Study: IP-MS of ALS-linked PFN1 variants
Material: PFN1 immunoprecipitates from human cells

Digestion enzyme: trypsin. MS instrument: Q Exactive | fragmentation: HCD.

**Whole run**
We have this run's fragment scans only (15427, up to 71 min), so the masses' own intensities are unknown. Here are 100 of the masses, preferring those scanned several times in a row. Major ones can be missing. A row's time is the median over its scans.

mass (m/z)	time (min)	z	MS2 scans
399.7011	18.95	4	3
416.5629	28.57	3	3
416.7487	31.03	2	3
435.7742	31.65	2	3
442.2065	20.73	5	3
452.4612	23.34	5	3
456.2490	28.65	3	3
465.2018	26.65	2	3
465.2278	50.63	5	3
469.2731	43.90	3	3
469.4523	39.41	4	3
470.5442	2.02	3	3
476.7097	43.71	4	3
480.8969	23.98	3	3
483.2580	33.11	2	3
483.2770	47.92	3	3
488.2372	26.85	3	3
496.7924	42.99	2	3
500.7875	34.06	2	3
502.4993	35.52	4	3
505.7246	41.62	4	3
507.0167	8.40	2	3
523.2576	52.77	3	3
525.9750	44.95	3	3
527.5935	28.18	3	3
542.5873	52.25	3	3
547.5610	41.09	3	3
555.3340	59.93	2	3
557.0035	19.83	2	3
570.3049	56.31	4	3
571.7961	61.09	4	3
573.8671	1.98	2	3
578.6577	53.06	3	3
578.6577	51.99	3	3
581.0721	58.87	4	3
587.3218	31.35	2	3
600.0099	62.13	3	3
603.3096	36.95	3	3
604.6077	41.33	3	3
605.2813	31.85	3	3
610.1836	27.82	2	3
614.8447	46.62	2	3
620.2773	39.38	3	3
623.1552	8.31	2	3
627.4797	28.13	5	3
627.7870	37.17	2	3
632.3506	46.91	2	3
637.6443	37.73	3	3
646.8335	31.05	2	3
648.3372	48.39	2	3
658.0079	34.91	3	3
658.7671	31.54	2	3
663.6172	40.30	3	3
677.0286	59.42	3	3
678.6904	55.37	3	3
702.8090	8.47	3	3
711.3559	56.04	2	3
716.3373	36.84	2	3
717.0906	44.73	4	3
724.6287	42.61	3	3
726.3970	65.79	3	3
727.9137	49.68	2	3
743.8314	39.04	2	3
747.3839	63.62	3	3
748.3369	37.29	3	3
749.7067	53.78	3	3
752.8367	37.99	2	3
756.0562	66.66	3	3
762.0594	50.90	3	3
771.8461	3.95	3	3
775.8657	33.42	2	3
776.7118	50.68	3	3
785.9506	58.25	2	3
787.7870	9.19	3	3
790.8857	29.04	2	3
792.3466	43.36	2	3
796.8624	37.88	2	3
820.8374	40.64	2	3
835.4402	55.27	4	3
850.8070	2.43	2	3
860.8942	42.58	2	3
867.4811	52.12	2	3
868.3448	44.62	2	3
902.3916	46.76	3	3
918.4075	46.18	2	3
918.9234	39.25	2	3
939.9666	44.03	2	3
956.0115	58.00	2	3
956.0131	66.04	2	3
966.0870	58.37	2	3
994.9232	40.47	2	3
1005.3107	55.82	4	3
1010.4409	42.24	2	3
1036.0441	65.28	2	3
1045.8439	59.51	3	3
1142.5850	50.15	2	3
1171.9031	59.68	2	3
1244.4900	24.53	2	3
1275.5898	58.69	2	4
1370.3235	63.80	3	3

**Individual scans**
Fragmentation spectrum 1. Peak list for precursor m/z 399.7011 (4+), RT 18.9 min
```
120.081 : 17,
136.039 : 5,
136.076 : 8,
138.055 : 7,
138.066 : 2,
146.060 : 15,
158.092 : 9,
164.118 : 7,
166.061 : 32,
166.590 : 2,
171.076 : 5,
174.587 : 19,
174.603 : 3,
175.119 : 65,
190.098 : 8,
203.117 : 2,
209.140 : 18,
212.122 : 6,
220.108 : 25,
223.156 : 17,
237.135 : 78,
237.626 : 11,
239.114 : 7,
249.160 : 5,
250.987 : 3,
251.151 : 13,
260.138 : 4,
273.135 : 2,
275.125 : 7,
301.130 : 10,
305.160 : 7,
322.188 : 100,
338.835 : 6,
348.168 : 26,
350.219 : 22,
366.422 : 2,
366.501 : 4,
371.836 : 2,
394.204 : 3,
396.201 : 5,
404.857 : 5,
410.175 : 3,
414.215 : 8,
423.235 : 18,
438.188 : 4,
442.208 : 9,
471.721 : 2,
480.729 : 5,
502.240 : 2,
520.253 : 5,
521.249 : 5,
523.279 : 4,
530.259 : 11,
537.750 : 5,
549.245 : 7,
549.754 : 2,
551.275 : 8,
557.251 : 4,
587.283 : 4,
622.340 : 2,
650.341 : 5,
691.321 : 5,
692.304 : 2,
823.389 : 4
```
ID: VHIYHHTGNNTFR - 0.99
Protein: Protein enabled homolog (ENAH, Q8N8S7)
Peak assignments:
m/z 120.081: F immonium
m/z 136.076: Y immonium
m/z 158.092: y1-NH3
m/z 175.119: y1
m/z 203.117: y3-H2O^2
m/z 209.140: a2
m/z 212.122: y3^2
m/z 223.156: int(HI-CO)
m/z 237.135: b2
m/z 239.114: int(HT)
m/z 251.151: int(HI)
m/z 260.138: y4-H2O^2
m/z 273.135: int(YH-CO)
m/z 275.125: int(HH)
m/z 301.130: int(YH)
m/z 305.160: y2-NH3
m/z 322.188: y2
m/z 350.219: b3
m/z 394.204: b6^2
m/z 414.215: int(HIY)
m/z 423.235: y3
m/z 438.188: int(YHH)
m/z 520.253: y4-NH3
m/z 530.259: b9^2
m/z 551.275: int(HIYH)
m/z 587.283: b10^2
m/z 650.341: b5
m/z 691.321: y6-NH3

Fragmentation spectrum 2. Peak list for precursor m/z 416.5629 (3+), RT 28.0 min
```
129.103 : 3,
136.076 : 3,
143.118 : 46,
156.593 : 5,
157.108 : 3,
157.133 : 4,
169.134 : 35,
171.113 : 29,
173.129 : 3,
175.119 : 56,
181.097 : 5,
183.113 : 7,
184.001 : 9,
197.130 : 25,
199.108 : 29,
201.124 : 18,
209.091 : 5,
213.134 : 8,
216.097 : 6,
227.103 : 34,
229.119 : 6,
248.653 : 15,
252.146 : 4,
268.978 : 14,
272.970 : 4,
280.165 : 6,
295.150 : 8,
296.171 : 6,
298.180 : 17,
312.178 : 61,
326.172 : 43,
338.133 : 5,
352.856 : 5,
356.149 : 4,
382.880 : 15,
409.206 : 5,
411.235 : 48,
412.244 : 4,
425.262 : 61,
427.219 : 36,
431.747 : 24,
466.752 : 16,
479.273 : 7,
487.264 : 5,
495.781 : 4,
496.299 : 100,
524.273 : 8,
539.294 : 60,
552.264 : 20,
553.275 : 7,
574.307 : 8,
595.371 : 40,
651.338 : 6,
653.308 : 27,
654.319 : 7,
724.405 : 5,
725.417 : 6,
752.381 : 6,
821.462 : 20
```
ID: TPVEPEVAIHR - 0.98
Protein: Small ribosomal subunit protein uS10 (RPS20, P60866)
Peak assignments:
m/z 156.593: y2^2
m/z 157.108: y1-H2O
m/z 169.134: int(PV-CO)
m/z 171.113: a2
m/z 175.119: y1
m/z 181.097: b2-H2O
m/z 197.130: int(PV)
m/z 199.108: b2
m/z 201.124: int(VE-CO)
m/z 209.091: int(EP-H2O)
m/z 213.134: y3^2
m/z 227.103: int(EP)
m/z 229.119: int(VE)
m/z 248.653: y4^2
m/z 280.165: b3-H2O
m/z 295.150: y2-NH3
m/z 312.178: y2
m/z 326.172: int(PVE)
m/z 382.880: y10^3
m/z 409.206: b4-H2O
m/z 411.235: y7^2
m/z 425.262: y3
m/z 427.219: b4
m/z 466.752: y8-H2O^2
m/z 479.273: y4-NH3
m/z 496.299: y4
m/z 524.273: b5
m/z 552.264: int(PVEPE)
m/z 595.371: y5
m/z 651.338: int(PVEPEV)
m/z 653.308: b6
m/z 724.405: y6
m/z 752.381: b7
m/z 821.462: y7

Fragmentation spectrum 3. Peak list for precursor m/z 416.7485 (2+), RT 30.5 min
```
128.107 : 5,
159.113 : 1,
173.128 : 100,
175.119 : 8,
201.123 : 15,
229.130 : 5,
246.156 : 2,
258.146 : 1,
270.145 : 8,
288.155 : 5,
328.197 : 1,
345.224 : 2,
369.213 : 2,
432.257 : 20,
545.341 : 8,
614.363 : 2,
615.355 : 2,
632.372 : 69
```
ID: SISISVAR - 0.99
Protein: Keratin, type II cytoskeletal 1 (KRT1, P04264) (or a close relative), a common contaminant
Peak assignments:
m/z 173.128: a2
m/z 175.119: y1
m/z 201.123: b2
m/z 229.130: y2-NH3
m/z 246.156: y2
m/z 258.146: int(SVA)
m/z 270.145: b3-H2O
m/z 288.155: b3
m/z 328.197: y3-NH3
m/z 345.224: y3
m/z 432.257: y4
m/z 545.341: y5
m/z 614.363: y6-H2O
m/z 632.372: y6

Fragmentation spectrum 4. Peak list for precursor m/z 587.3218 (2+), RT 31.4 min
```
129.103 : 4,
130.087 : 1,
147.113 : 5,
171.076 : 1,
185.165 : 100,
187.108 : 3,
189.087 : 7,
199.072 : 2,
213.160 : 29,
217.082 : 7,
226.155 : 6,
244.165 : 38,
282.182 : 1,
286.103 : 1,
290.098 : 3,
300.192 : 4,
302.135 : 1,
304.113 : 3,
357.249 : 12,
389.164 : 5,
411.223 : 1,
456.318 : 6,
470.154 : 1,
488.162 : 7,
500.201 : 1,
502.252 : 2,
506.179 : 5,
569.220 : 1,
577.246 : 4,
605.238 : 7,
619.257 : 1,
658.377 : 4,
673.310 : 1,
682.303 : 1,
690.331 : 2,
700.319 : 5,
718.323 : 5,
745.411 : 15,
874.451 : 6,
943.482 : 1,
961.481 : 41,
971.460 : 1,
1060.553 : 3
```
ID: LVSESSDVLPK - 0.99
Protein: Keratin, type II cytoskeletal 8 (KRT8, P05787) (or a close relative)
Peak assignments:
m/z 129.103: y1-H2O
m/z 130.087: y1-NH3
m/z 147.113: y1
m/z 185.165: a2
m/z 187.108: int(VS)
m/z 189.087: int(SE-CO)
m/z 199.072: int(SE-H2O)
m/z 213.160: b2
m/z 217.082: int(SE)
m/z 226.155: y2-H2O
m/z 244.165: y2
m/z 282.182: b3-H2O
m/z 286.103: int(SES-H2O)
m/z 290.098: int(SSD)
m/z 300.192: b3
m/z 302.135: int(SDV)
m/z 304.113: int(SES)
m/z 357.249: y3
m/z 389.164: int(SSDV)
m/z 411.223: b4-H2O
m/z 456.318: y4
m/z 658.377: y6
m/z 690.331: a7
m/z 700.319: b7-H2O
m/z 718.323: b7
m/z 745.411: y7
m/z 874.451: y8
m/z 961.481: y9
m/z 1060.553: y10

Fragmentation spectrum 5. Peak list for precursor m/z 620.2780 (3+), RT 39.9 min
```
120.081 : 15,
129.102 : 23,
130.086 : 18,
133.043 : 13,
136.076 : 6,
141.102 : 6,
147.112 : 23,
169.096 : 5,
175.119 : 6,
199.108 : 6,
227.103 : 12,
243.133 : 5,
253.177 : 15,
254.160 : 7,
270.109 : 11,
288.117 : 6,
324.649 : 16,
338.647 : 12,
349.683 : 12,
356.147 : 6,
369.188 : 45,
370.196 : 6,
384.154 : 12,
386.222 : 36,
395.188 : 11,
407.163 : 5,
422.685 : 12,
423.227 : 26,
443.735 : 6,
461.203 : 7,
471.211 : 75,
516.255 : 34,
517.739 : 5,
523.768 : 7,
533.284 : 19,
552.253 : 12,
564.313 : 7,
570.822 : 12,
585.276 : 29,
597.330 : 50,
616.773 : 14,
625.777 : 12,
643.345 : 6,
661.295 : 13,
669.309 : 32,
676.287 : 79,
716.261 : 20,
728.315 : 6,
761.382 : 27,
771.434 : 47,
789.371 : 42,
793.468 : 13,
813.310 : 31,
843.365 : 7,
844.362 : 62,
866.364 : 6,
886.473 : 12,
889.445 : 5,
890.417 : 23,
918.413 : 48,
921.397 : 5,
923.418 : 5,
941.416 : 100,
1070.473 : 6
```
ID: VQHHM[+15.9949]APTKDEFDC[+57.0215]K - 0.60; alternatively none of these - 0.40
Protein: Coagulation factor VIII (F8, P00451), if the peptide is right
Peak assignments:
m/z 120.081: F immonium
m/z 129.102: y1-H2O
m/z 130.086: y1-NH3
m/z 133.043: C(cam) immonium
m/z 147.112: y1
m/z 407.163: y6^2
m/z 471.211: y7^2
m/z 523.768: b9^2
m/z 813.310: y6
m/z 918.413: b8
m/z 923.418: y7-H2O
m/z 941.416: y7

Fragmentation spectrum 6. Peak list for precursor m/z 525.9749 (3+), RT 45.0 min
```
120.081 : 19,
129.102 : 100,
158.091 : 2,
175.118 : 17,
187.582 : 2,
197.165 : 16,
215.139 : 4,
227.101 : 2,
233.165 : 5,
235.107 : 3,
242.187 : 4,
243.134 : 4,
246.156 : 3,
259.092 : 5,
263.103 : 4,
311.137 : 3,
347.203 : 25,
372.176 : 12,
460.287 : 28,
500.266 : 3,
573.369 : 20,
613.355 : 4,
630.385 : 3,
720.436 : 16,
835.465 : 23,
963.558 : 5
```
ID: KIEEIKDFLLTAR - 0.99
Protein: Large ribosomal subunit protein eL38 (RPL38, P63173)
Peak assignments:
m/z 120.081: F immonium
m/z 158.091: y1-NH3
m/z 175.118: y1
m/z 215.139: int(LT)
m/z 235.107: int(DF-CO)
m/z 242.187: b2
m/z 243.134: int(IE)
m/z 246.156: y2
m/z 259.092: int(EE)
m/z 263.103: int(DF)
m/z 347.203: y3
m/z 372.176: int(IEE)
m/z 460.287: y4
m/z 500.266: b4
m/z 573.369: y5
m/z 613.355: b5
m/z 720.436: y6
m/z 835.465: y7
m/z 963.558: y8

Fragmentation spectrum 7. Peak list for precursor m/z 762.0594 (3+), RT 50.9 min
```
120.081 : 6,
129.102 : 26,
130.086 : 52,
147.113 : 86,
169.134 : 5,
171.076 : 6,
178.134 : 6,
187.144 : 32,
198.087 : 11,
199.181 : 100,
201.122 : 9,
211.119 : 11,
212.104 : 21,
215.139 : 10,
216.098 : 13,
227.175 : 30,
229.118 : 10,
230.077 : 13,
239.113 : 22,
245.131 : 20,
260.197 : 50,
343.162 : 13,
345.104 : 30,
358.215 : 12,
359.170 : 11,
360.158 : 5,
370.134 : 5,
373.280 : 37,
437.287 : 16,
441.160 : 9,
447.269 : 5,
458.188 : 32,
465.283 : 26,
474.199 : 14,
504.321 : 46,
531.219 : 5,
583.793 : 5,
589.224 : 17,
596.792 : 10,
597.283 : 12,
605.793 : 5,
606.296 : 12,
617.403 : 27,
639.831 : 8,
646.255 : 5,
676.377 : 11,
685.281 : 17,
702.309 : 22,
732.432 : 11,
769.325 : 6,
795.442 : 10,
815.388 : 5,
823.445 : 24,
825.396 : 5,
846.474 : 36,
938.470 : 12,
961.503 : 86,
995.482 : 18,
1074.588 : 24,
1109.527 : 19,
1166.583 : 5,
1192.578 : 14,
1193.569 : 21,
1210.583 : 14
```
ID: IITHPNFN[+0.9840]GNTLDNDIMLIK - 0.99
Protein: Trypsin (P00761, Sus scrofa), a common contaminant
Peak assignments:
m/z 120.081: F immonium
m/z 129.102: y1-H2O
m/z 130.086: y1-NH3
m/z 147.113: y1
m/z 187.144: y3^2
m/z 198.087: int(NT-H2O)
m/z 199.181: a2
m/z 201.122: int(LD-CO)
m/z 211.119: int(TH-CO)
m/z 212.104: int(PN)
m/z 215.139: int(IT)
m/z 216.098: int(NT)
m/z 227.175: b2
m/z 229.118: int(LD)
m/z 230.077: int(DN)
m/z 239.113: int(TH)
m/z 245.131: int(IM)
m/z 260.197: y2
m/z 343.162: int(LDN)
m/z 345.104: int(DND)
m/z 358.215: int(IML)
m/z 359.170: int(PNF)
m/z 360.158: int(DIM)
m/z 373.280: y3
m/z 437.287: a4
m/z 447.269: b4-H2O
m/z 458.188: int(LDND)
m/z 465.283: b4
m/z 474.199: int(PNFN[+0.9840])
m/z 504.321: y4
m/z 531.219: int(PNFN[+0.9840]G)
m/z 596.792: b11-H2O^2
m/z 597.283: b11-NH3^2
m/z 605.793: b11^2
m/z 617.403: y5
m/z 676.377: b6
m/z 732.432: y6
m/z 823.445: b7
m/z 846.474: y7
m/z 938.470: b8
m/z 961.503: y8
m/z 1074.588: y9
m/z 1109.527: b10
m/z 1192.578: b11-H2O
m/z 1210.583: b11

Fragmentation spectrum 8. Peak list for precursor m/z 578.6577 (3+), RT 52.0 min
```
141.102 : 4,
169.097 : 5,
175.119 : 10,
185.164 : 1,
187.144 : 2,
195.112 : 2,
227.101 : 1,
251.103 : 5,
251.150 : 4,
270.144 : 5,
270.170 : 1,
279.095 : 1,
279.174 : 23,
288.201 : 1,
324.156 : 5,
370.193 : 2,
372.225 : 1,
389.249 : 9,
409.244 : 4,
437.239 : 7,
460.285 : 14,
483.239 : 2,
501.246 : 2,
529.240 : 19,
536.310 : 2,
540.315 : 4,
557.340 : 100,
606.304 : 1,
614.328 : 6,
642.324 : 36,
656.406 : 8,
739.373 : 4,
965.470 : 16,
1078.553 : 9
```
ID: DYLHLPPEIVPATLR - 0.99
Protein: Small ribosomal subunit protein eS10 (RPS10, P46783)
Peak assignments:
m/z 141.102: int(PA-CO)
m/z 169.097: int(PA)
m/z 175.119: y1
m/z 195.112: int(PP)
m/z 227.101: int(PE)
m/z 251.103: a2
m/z 251.150: int(LH)
m/z 270.144: int(PAT)
m/z 270.170: y5-H2O^2
m/z 279.095: b2
m/z 279.174: y5^2
m/z 288.201: y2
m/z 324.156: int(PPE)
m/z 370.193: b6^2
m/z 372.225: y3-NH3
m/z 389.249: y3
m/z 437.239: int(LPPE)
m/z 460.285: y4
m/z 483.239: b8^2
m/z 501.246: a4
m/z 529.240: b4
m/z 536.310: int(PPEIV)
m/z 540.315: y5-NH3
m/z 557.340: y5
m/z 614.328: a5
m/z 642.324: b5
m/z 656.406: y6
m/z 739.373: b6
m/z 965.470: b8
m/z 1078.553: b9

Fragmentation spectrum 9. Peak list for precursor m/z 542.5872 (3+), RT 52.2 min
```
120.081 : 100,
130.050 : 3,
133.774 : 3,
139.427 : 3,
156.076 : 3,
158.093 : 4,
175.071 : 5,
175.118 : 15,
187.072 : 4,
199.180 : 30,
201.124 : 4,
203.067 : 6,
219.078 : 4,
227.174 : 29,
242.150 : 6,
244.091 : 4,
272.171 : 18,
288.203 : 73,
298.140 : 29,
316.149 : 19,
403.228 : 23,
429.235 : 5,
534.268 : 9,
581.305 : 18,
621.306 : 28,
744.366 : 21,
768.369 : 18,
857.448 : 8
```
ID: DSLLQDGEFSMDLR - 0.99
Protein: Profilin-1 (PFN1, P07737)
Peak assignments:
m/z 120.081: F immonium
m/z 158.093: y1-NH3
m/z 175.071: a2
m/z 175.118: y1
m/z 187.072: int(GE)
m/z 199.180: int(LL-CO)
m/z 201.124: int(SL)
m/z 203.067: b2
m/z 219.078: int(SM)
m/z 227.174: int(LL)
m/z 242.150: int(LQ)
m/z 244.091: int(QD)
m/z 288.203: y2
m/z 298.140: b3-H2O
m/z 316.149: b3
m/z 403.228: y3
m/z 429.235: b4
m/z 534.268: y4
m/z 621.306: y5
m/z 768.369: y6

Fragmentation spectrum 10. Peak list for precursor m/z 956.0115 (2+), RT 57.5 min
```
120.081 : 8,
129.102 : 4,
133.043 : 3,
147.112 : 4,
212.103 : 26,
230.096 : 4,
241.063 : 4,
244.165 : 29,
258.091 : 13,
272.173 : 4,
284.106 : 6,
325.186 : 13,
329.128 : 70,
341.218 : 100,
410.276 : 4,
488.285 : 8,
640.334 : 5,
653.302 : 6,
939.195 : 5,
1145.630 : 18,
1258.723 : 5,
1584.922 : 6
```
ID: C[+57.0215]PAPNLLGGPSVFIFPPK - 0.90
Peak assignments:
m/z 120.081: F immonium
m/z 129.102: y1-H2O
m/z 133.043: a1
m/z 147.112: y1
m/z 212.103: int(PN)
m/z 230.096: a2
m/z 244.165: y2
m/z 258.091: b2
m/z 325.186: int(PNL)
m/z 329.128: b3
m/z 341.218: y3
m/z 488.285: y4
m/z 653.302: b6
m/z 1145.630: y11
m/z 1258.723: y12

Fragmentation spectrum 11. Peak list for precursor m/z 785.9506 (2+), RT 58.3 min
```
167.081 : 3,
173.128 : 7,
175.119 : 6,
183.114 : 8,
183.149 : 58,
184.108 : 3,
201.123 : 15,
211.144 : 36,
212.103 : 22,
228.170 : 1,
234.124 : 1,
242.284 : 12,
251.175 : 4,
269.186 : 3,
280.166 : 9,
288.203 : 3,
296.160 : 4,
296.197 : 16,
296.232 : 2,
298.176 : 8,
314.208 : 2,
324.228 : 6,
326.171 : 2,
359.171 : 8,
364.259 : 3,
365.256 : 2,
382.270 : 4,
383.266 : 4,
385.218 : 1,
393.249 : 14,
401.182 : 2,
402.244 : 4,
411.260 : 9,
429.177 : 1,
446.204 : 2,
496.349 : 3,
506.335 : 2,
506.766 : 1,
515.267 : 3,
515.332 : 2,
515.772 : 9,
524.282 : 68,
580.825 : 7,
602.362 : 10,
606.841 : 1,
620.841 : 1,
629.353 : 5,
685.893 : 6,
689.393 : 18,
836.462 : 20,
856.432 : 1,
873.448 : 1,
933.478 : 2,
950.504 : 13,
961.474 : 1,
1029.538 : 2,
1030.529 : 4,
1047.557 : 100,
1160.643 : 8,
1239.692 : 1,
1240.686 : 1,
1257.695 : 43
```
ID: ISLPLPNFSSLNLR - 0.99
Protein: Vimentin (VIM, P08670)
Peak assignments:
m/z 173.128: a2
m/z 175.119: y1
m/z 183.114: b2-H2O
m/z 183.149: int(LP-CO)
m/z 184.108: int(PN-CO)
m/z 201.123: b2
m/z 211.144: int(LP)
m/z 212.103: int(PN)
m/z 280.166: int(SLP-H2O)
m/z 288.203: y2
m/z 296.197: b3-H2O
m/z 298.176: int(SLP)
m/z 314.208: b3
m/z 324.228: int(LPL)
m/z 359.171: int(PNF)
m/z 383.266: a4
m/z 385.218: y3-NH3
m/z 393.249: b4-H2O
m/z 402.244: y3
m/z 411.260: b4
m/z 446.204: int(PNFS)
m/z 506.335: b5-H2O
m/z 515.332: y4
m/z 515.772: y9-NH3^2
m/z 524.282: y9^2
m/z 580.825: y10^2
m/z 602.362: y5
m/z 620.841: y11-NH3^2
m/z 629.353: y11^2
m/z 685.893: y12^2
m/z 689.393: y6
m/z 836.462: y7
m/z 933.478: y8-NH3
m/z 950.504: y8
m/z 1029.538: y9-H2O
m/z 1030.529: y9-NH3
m/z 1047.557: y9
m/z 1160.643: y10
m/z 1239.692: y11-H2O
m/z 1240.686: y11-H2O 13C
m/z 1257.695: y11

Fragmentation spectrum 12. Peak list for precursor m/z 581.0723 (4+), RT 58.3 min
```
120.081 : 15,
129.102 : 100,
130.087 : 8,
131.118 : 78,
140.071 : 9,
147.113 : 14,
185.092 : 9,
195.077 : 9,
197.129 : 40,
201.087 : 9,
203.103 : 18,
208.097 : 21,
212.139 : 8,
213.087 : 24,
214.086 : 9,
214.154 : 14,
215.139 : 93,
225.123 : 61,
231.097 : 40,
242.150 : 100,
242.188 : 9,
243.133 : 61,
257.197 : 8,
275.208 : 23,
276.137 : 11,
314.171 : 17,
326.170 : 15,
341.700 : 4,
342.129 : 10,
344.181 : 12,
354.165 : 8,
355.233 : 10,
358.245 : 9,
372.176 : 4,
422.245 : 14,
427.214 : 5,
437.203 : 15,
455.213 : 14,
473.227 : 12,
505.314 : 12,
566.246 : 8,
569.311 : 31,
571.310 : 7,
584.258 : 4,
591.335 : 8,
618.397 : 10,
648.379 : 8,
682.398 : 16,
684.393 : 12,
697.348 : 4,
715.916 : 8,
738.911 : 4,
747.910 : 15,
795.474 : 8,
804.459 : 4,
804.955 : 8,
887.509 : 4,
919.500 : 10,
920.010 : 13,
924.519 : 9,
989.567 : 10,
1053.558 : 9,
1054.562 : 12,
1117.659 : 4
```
ID: LQLETEIEALKEELLFM[+15.9949]KK - 0.99
Protein: Keratin, type I cytoskeletal 18 (KRT18, P05783) (or a close relative)
Peak assignments:
m/z 120.081: F immonium
m/z 129.102: y1-H2O
m/z 130.087: y1-NH3
m/z 147.113: y1
m/z 214.154: a2
m/z 225.123: b2-NH3
m/z 242.150: b2
m/z 257.197: y2-H2O
m/z 275.208: y2
m/z 314.171: int(IEA)
m/z 326.170: int(LET-H2O)
m/z 341.700: y5^2
m/z 344.181: int(LET)
m/z 354.165: int(EIE-H2O)
m/z 355.233: b3
m/z 358.245: y3-CH4SO
m/z 372.176: int(EIE)
m/z 422.245: y3
m/z 473.227: int(LETE)
m/z 505.314: y4-CH4SO
m/z 569.311: y4
m/z 591.335: y9^2
m/z 618.397: y5-CH4SO
m/z 682.398: y5
m/z 697.348: b6-NH3
m/z 715.916: y12-CH4SO^2
m/z 738.911: y12-H2O^2
m/z 747.910: y12^2
m/z 795.474: y6
m/z 804.459: y13^2
m/z 804.955: y13^2 13C
m/z 919.500: y15^2
m/z 924.519: y7
m/z 989.567: y8-CH4SO
m/z 1053.558: y8
m/z 1054.562: y8 13C
m/z 1117.659: y9-CH4SO

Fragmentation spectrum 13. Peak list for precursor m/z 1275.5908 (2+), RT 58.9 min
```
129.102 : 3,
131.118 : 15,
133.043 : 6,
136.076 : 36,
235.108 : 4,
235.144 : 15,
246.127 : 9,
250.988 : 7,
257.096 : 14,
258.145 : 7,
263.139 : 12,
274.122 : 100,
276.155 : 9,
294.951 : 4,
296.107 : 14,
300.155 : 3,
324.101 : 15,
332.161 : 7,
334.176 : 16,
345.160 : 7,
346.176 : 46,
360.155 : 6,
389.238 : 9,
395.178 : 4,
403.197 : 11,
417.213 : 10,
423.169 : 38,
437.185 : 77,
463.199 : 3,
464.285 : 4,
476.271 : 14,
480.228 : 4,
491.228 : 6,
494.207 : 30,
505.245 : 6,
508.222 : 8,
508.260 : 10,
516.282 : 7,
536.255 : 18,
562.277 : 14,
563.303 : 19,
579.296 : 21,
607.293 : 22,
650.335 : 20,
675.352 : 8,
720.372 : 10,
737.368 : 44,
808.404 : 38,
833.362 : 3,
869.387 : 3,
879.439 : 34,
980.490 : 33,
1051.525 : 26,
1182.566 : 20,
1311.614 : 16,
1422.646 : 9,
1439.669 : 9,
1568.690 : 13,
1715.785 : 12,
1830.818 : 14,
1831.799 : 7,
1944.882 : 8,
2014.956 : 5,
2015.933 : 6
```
ID: LC[+57.0215]YVALDFEQEMATAASSSSLEK - 0.99
Protein: Actin, cytoplasmic 1 (ACTB, P60709) (or a close relative)
Peak assignments:
m/z 129.102: y1-H2O
m/z 133.043: C(cam) immonium
m/z 136.076: Y immonium
m/z 235.144: int(YV-CO)
m/z 246.127: a2
m/z 258.145: y2-H2O
m/z 263.139: int(YV)
m/z 274.122: b2
m/z 276.155: y2
m/z 296.107: int(C[+57.0215]Y-CO)
m/z 300.155: int(ALD)
m/z 324.101: int(C[+57.0215]Y)
m/z 334.176: int(YVA)
m/z 389.238: y3
m/z 423.169: int(C[+57.0215]YV)
m/z 437.185: b3
m/z 476.271: y4
m/z 494.207: int(C[+57.0215]YVA)
m/z 508.260: a4
m/z 536.255: b4
m/z 563.303: y5
m/z 579.296: a5
m/z 607.293: b5
m/z 650.335: y6
m/z 720.372: b6
m/z 737.368: y7
m/z 808.404: y8
m/z 879.439: y9
m/z 980.490: y10
m/z 1051.525: y11
m/z 1182.566: y12
m/z 1311.614: y13
m/z 1422.646: y14-NH3
m/z 1439.669: y14
m/z 1715.785: y16
m/z 1830.818: y17

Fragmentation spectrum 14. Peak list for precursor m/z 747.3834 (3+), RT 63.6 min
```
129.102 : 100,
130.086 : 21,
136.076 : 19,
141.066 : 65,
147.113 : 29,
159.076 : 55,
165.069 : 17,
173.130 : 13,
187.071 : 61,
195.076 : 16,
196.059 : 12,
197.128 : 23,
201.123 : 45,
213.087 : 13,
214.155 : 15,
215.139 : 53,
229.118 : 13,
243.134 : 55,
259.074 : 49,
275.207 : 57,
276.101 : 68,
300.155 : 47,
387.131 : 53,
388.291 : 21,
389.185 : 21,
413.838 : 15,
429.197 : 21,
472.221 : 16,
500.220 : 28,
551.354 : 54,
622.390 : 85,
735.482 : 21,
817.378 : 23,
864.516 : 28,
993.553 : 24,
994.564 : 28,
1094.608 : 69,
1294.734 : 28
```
ID: ADLEM[+15.9949]QIESLTEELAYLKK - 0.99
Protein: Keratin, type I cytoskeletal 10 (KRT10, P13645) (or a close relative), a common contaminant
Peak assignments:
m/z 129.102: y1-H2O
m/z 130.086: y1-NH3
m/z 136.076: Y immonium
m/z 147.113: y1
m/z 159.076: a2
m/z 173.130: int(SL-CO)
m/z 187.071: b2
m/z 197.128: int(LT-H2O)
m/z 201.123: int(SL)
m/z 215.139: int(LT)
m/z 229.118: int(DL)
m/z 243.134: int(LE)
m/z 275.207: y2
m/z 276.101: int(M[+15.9949]Q)
m/z 300.155: b3
m/z 388.291: y3
m/z 389.185: int(M[+15.9949]QI)
m/z 429.197: b4
m/z 551.354: y4
m/z 622.390: y5
m/z 735.482: y6
m/z 817.378: b7
m/z 864.516: y7
m/z 993.553: y8
m/z 994.564: y8 13C
m/z 1094.608: y9
m/z 1294.734: y11

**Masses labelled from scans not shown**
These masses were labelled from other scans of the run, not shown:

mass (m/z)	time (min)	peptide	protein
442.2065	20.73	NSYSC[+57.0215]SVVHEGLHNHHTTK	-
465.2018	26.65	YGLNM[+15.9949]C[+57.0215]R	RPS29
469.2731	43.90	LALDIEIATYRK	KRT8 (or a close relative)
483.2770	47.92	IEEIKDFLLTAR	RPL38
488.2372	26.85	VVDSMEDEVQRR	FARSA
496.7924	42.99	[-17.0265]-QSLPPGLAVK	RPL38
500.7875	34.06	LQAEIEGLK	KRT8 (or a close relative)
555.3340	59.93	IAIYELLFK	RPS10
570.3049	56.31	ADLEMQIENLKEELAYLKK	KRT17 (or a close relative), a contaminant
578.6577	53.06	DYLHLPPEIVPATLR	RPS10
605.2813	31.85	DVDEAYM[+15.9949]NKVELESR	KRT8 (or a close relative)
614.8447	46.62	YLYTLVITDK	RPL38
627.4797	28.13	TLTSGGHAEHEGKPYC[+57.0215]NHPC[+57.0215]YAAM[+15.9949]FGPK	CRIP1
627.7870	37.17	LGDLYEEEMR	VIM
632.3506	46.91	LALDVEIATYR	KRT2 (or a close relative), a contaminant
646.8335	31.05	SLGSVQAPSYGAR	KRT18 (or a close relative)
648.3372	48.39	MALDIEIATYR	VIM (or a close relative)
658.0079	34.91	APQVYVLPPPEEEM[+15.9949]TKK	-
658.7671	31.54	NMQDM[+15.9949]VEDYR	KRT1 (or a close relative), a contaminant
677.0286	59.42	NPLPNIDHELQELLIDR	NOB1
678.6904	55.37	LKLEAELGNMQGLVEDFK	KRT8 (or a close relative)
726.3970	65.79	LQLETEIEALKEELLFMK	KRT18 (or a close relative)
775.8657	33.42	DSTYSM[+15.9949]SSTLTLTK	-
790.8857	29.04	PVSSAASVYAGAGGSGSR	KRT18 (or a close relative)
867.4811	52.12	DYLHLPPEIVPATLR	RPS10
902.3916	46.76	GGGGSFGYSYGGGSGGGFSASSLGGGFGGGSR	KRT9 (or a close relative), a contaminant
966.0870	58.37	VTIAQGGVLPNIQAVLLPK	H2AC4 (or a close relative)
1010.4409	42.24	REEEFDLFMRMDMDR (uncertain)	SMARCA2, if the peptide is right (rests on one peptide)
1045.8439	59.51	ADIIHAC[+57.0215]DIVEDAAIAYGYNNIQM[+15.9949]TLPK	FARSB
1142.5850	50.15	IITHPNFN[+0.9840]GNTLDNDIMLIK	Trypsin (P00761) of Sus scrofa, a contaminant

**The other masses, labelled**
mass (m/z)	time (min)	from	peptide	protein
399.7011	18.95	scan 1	VHIYHHTGNNTFR	ENAH
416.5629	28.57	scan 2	TPVEPEVAIHR	RPS20
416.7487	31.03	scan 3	SISISVAR	KRT1 (or a close relative), a contaminant
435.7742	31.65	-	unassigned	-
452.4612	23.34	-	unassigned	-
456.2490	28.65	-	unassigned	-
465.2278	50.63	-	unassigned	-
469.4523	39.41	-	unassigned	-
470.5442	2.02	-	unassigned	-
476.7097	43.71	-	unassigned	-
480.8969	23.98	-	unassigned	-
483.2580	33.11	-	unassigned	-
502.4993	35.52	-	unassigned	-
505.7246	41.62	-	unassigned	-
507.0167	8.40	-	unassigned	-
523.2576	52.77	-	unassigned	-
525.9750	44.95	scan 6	KIEEIKDFLLTAR	RPL38
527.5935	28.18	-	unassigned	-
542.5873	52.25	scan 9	DSLLQDGEFSMDLR	PFN1
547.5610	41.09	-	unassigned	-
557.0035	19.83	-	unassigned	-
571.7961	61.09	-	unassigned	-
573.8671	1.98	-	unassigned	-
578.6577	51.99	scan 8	DYLHLPPEIVPATLR	RPS10
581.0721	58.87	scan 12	LQLETEIEALKEELLFM[+15.9949]KK	KRT18 (or a close relative)
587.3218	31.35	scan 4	LVSESSDVLPK	KRT8 (or a close relative)
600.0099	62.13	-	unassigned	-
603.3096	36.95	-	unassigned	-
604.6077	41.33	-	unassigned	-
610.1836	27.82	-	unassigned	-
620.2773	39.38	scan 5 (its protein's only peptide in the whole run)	VQHHM[+15.9949]APTKDEFDC[+57.0215]K (uncertain)	F8, if the peptide is right (rests on one peptide)
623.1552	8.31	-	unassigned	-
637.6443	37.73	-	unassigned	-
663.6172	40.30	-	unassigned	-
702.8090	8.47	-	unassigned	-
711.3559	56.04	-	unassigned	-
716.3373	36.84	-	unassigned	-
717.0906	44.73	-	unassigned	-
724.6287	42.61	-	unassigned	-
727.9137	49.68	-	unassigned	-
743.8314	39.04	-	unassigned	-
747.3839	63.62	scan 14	ADLEM[+15.9949]QIESLTEELAYLKK	KRT10 (or a close relative), a contaminant
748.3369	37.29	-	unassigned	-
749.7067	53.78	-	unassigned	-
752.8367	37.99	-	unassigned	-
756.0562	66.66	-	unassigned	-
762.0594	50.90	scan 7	IITHPNFN[+0.9840]GNTLDNDIMLIK	Trypsin (P00761) of Sus scrofa, a contaminant
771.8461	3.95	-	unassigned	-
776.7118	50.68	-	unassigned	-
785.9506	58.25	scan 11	ISLPLPNFSSLNLR	VIM
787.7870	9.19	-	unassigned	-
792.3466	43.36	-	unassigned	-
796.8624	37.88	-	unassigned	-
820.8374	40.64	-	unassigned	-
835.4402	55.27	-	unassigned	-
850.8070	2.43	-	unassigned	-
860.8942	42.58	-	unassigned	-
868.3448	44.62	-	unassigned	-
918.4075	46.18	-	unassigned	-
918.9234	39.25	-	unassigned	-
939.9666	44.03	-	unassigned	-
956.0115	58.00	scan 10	C[+57.0215]PAPNLLGGPSVFIFPPK	-
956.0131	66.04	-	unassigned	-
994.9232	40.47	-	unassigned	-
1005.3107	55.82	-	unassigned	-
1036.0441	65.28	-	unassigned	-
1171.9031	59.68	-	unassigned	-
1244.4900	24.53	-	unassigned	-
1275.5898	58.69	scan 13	LC[+57.0215]YVALDFEQEMATAASSSSLEK	ACTB (or a close relative)
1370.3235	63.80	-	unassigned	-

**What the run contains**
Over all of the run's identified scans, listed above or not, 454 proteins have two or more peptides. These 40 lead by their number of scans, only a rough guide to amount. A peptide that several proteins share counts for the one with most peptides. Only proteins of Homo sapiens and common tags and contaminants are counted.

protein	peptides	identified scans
Plectin (PLEC, Q15149)	113	131
Keratin, type II cytoskeletal 8 (KRT8, P05787)	34	123
Vimentin (VIM, P08670)	46	119
Keratin, type I cytoskeletal 18 (KRT18, P05783)	32	95
Keratin, type II cytoskeletal 1 (KRT1, P04264), a common contaminant	29	79
Trypsin (P00761, Sus scrofa), a common contaminant	21	68
Actin, cytoplasmic 1 (ACTB, P60709)	18	63
Protein transport protein Sec16A (SEC16A, O15027)	45	55
Delta-1-pyrroline-5-carboxylate synthase (ALDH18A1, P54886)	32	55
Keratin, type II cytoskeletal 7 (KRT7, P08729)	28	49
Keratin, type I cytoskeletal 17 (KRT17, Q04695), a common contaminant	22	47
Isoform 2 of Ribonucleoprotein PTB-binding 1 (RAVER1, Q8IY67-2)	28	46
CCR4-NOT transcription complex subunit 1 (CNOT1, A5YKK6)	42	45
Keratin, type I cytoskeletal 10 (KRT10, P13645), a common contaminant	23	44
Neuroblast differentiation-associated protein AHNAK (AHNAK, Q09666)	42	43
Keratin, type I cytoskeletal 9 (KRT9, P35527), a common contaminant	26	41
Elongation factor 1-alpha 1 (EEF1A1, P68104) (or a close relative)	16	41
Albumin (ALB, P02769, Bos taurus), a common contaminant	28	40
Profilin-1 (PFN1, P07737)	6	38
Mitogen-activated protein kinase kinase kinase 20 (MAP3K20, Q9NYL2)	28	37
Small ribosomal subunit protein uS3 (RPS3, P23396)	17	37
Keratin, type II cytoskeletal 2 epidermal (KRT2, P35908), a common contaminant	22	36
Large ribosomal subunit protein eL38 (RPL38, P63173)	7	34
Myosin-9 (MYH9, P35579)	29	32
Deubiquitinating protein VCPIP1 (VCPIP1, Q96JH7)	25	31
Transitional endoplasmic reticulum ATPase (VCP, P55072)	27	30
ATP-citrate synthase (ACLY, P53396)	22	29
Heat shock cognate 71 kDa protein (HSPA8, P11142)	19	28
Inosine-5'-monophosphate dehydrogenase 2 (IMPDH2, P12268)	19	27
Small ribosomal subunit protein eS10 (RPS10, P46783)	8	27
C-1-tetrahydrofolate synthase, cytoplasmic (MTHFD1, P11586)	22	25
Phenylalanine--tRNA ligase beta subunit (FARSB, Q9NSD9)	19	25
Phenylalanine--tRNA ligase alpha subunit (FARSA, Q9Y285)	17	25
Glyceraldehyde-3-phosphate dehydrogenase (GAPDH, P04406)	13	24
Cysteine-rich protein 2 (CRIP2, P52943)	11	23
Unconventional myosin-Ic (MYO1C, O00159)	19	22
Keratin, type I cytoskeletal 14 (KRT14, P02533), a common contaminant	17	22
Keratin, type I cytoskeletal 19 (KRT19, P08727)	17	22
Glutamate dehydrogenase 1, mitochondrial (GLUD1, P00367)	19	20
X-ray repair cross-complementing protein 6 (XRCC6, P12956)	16	20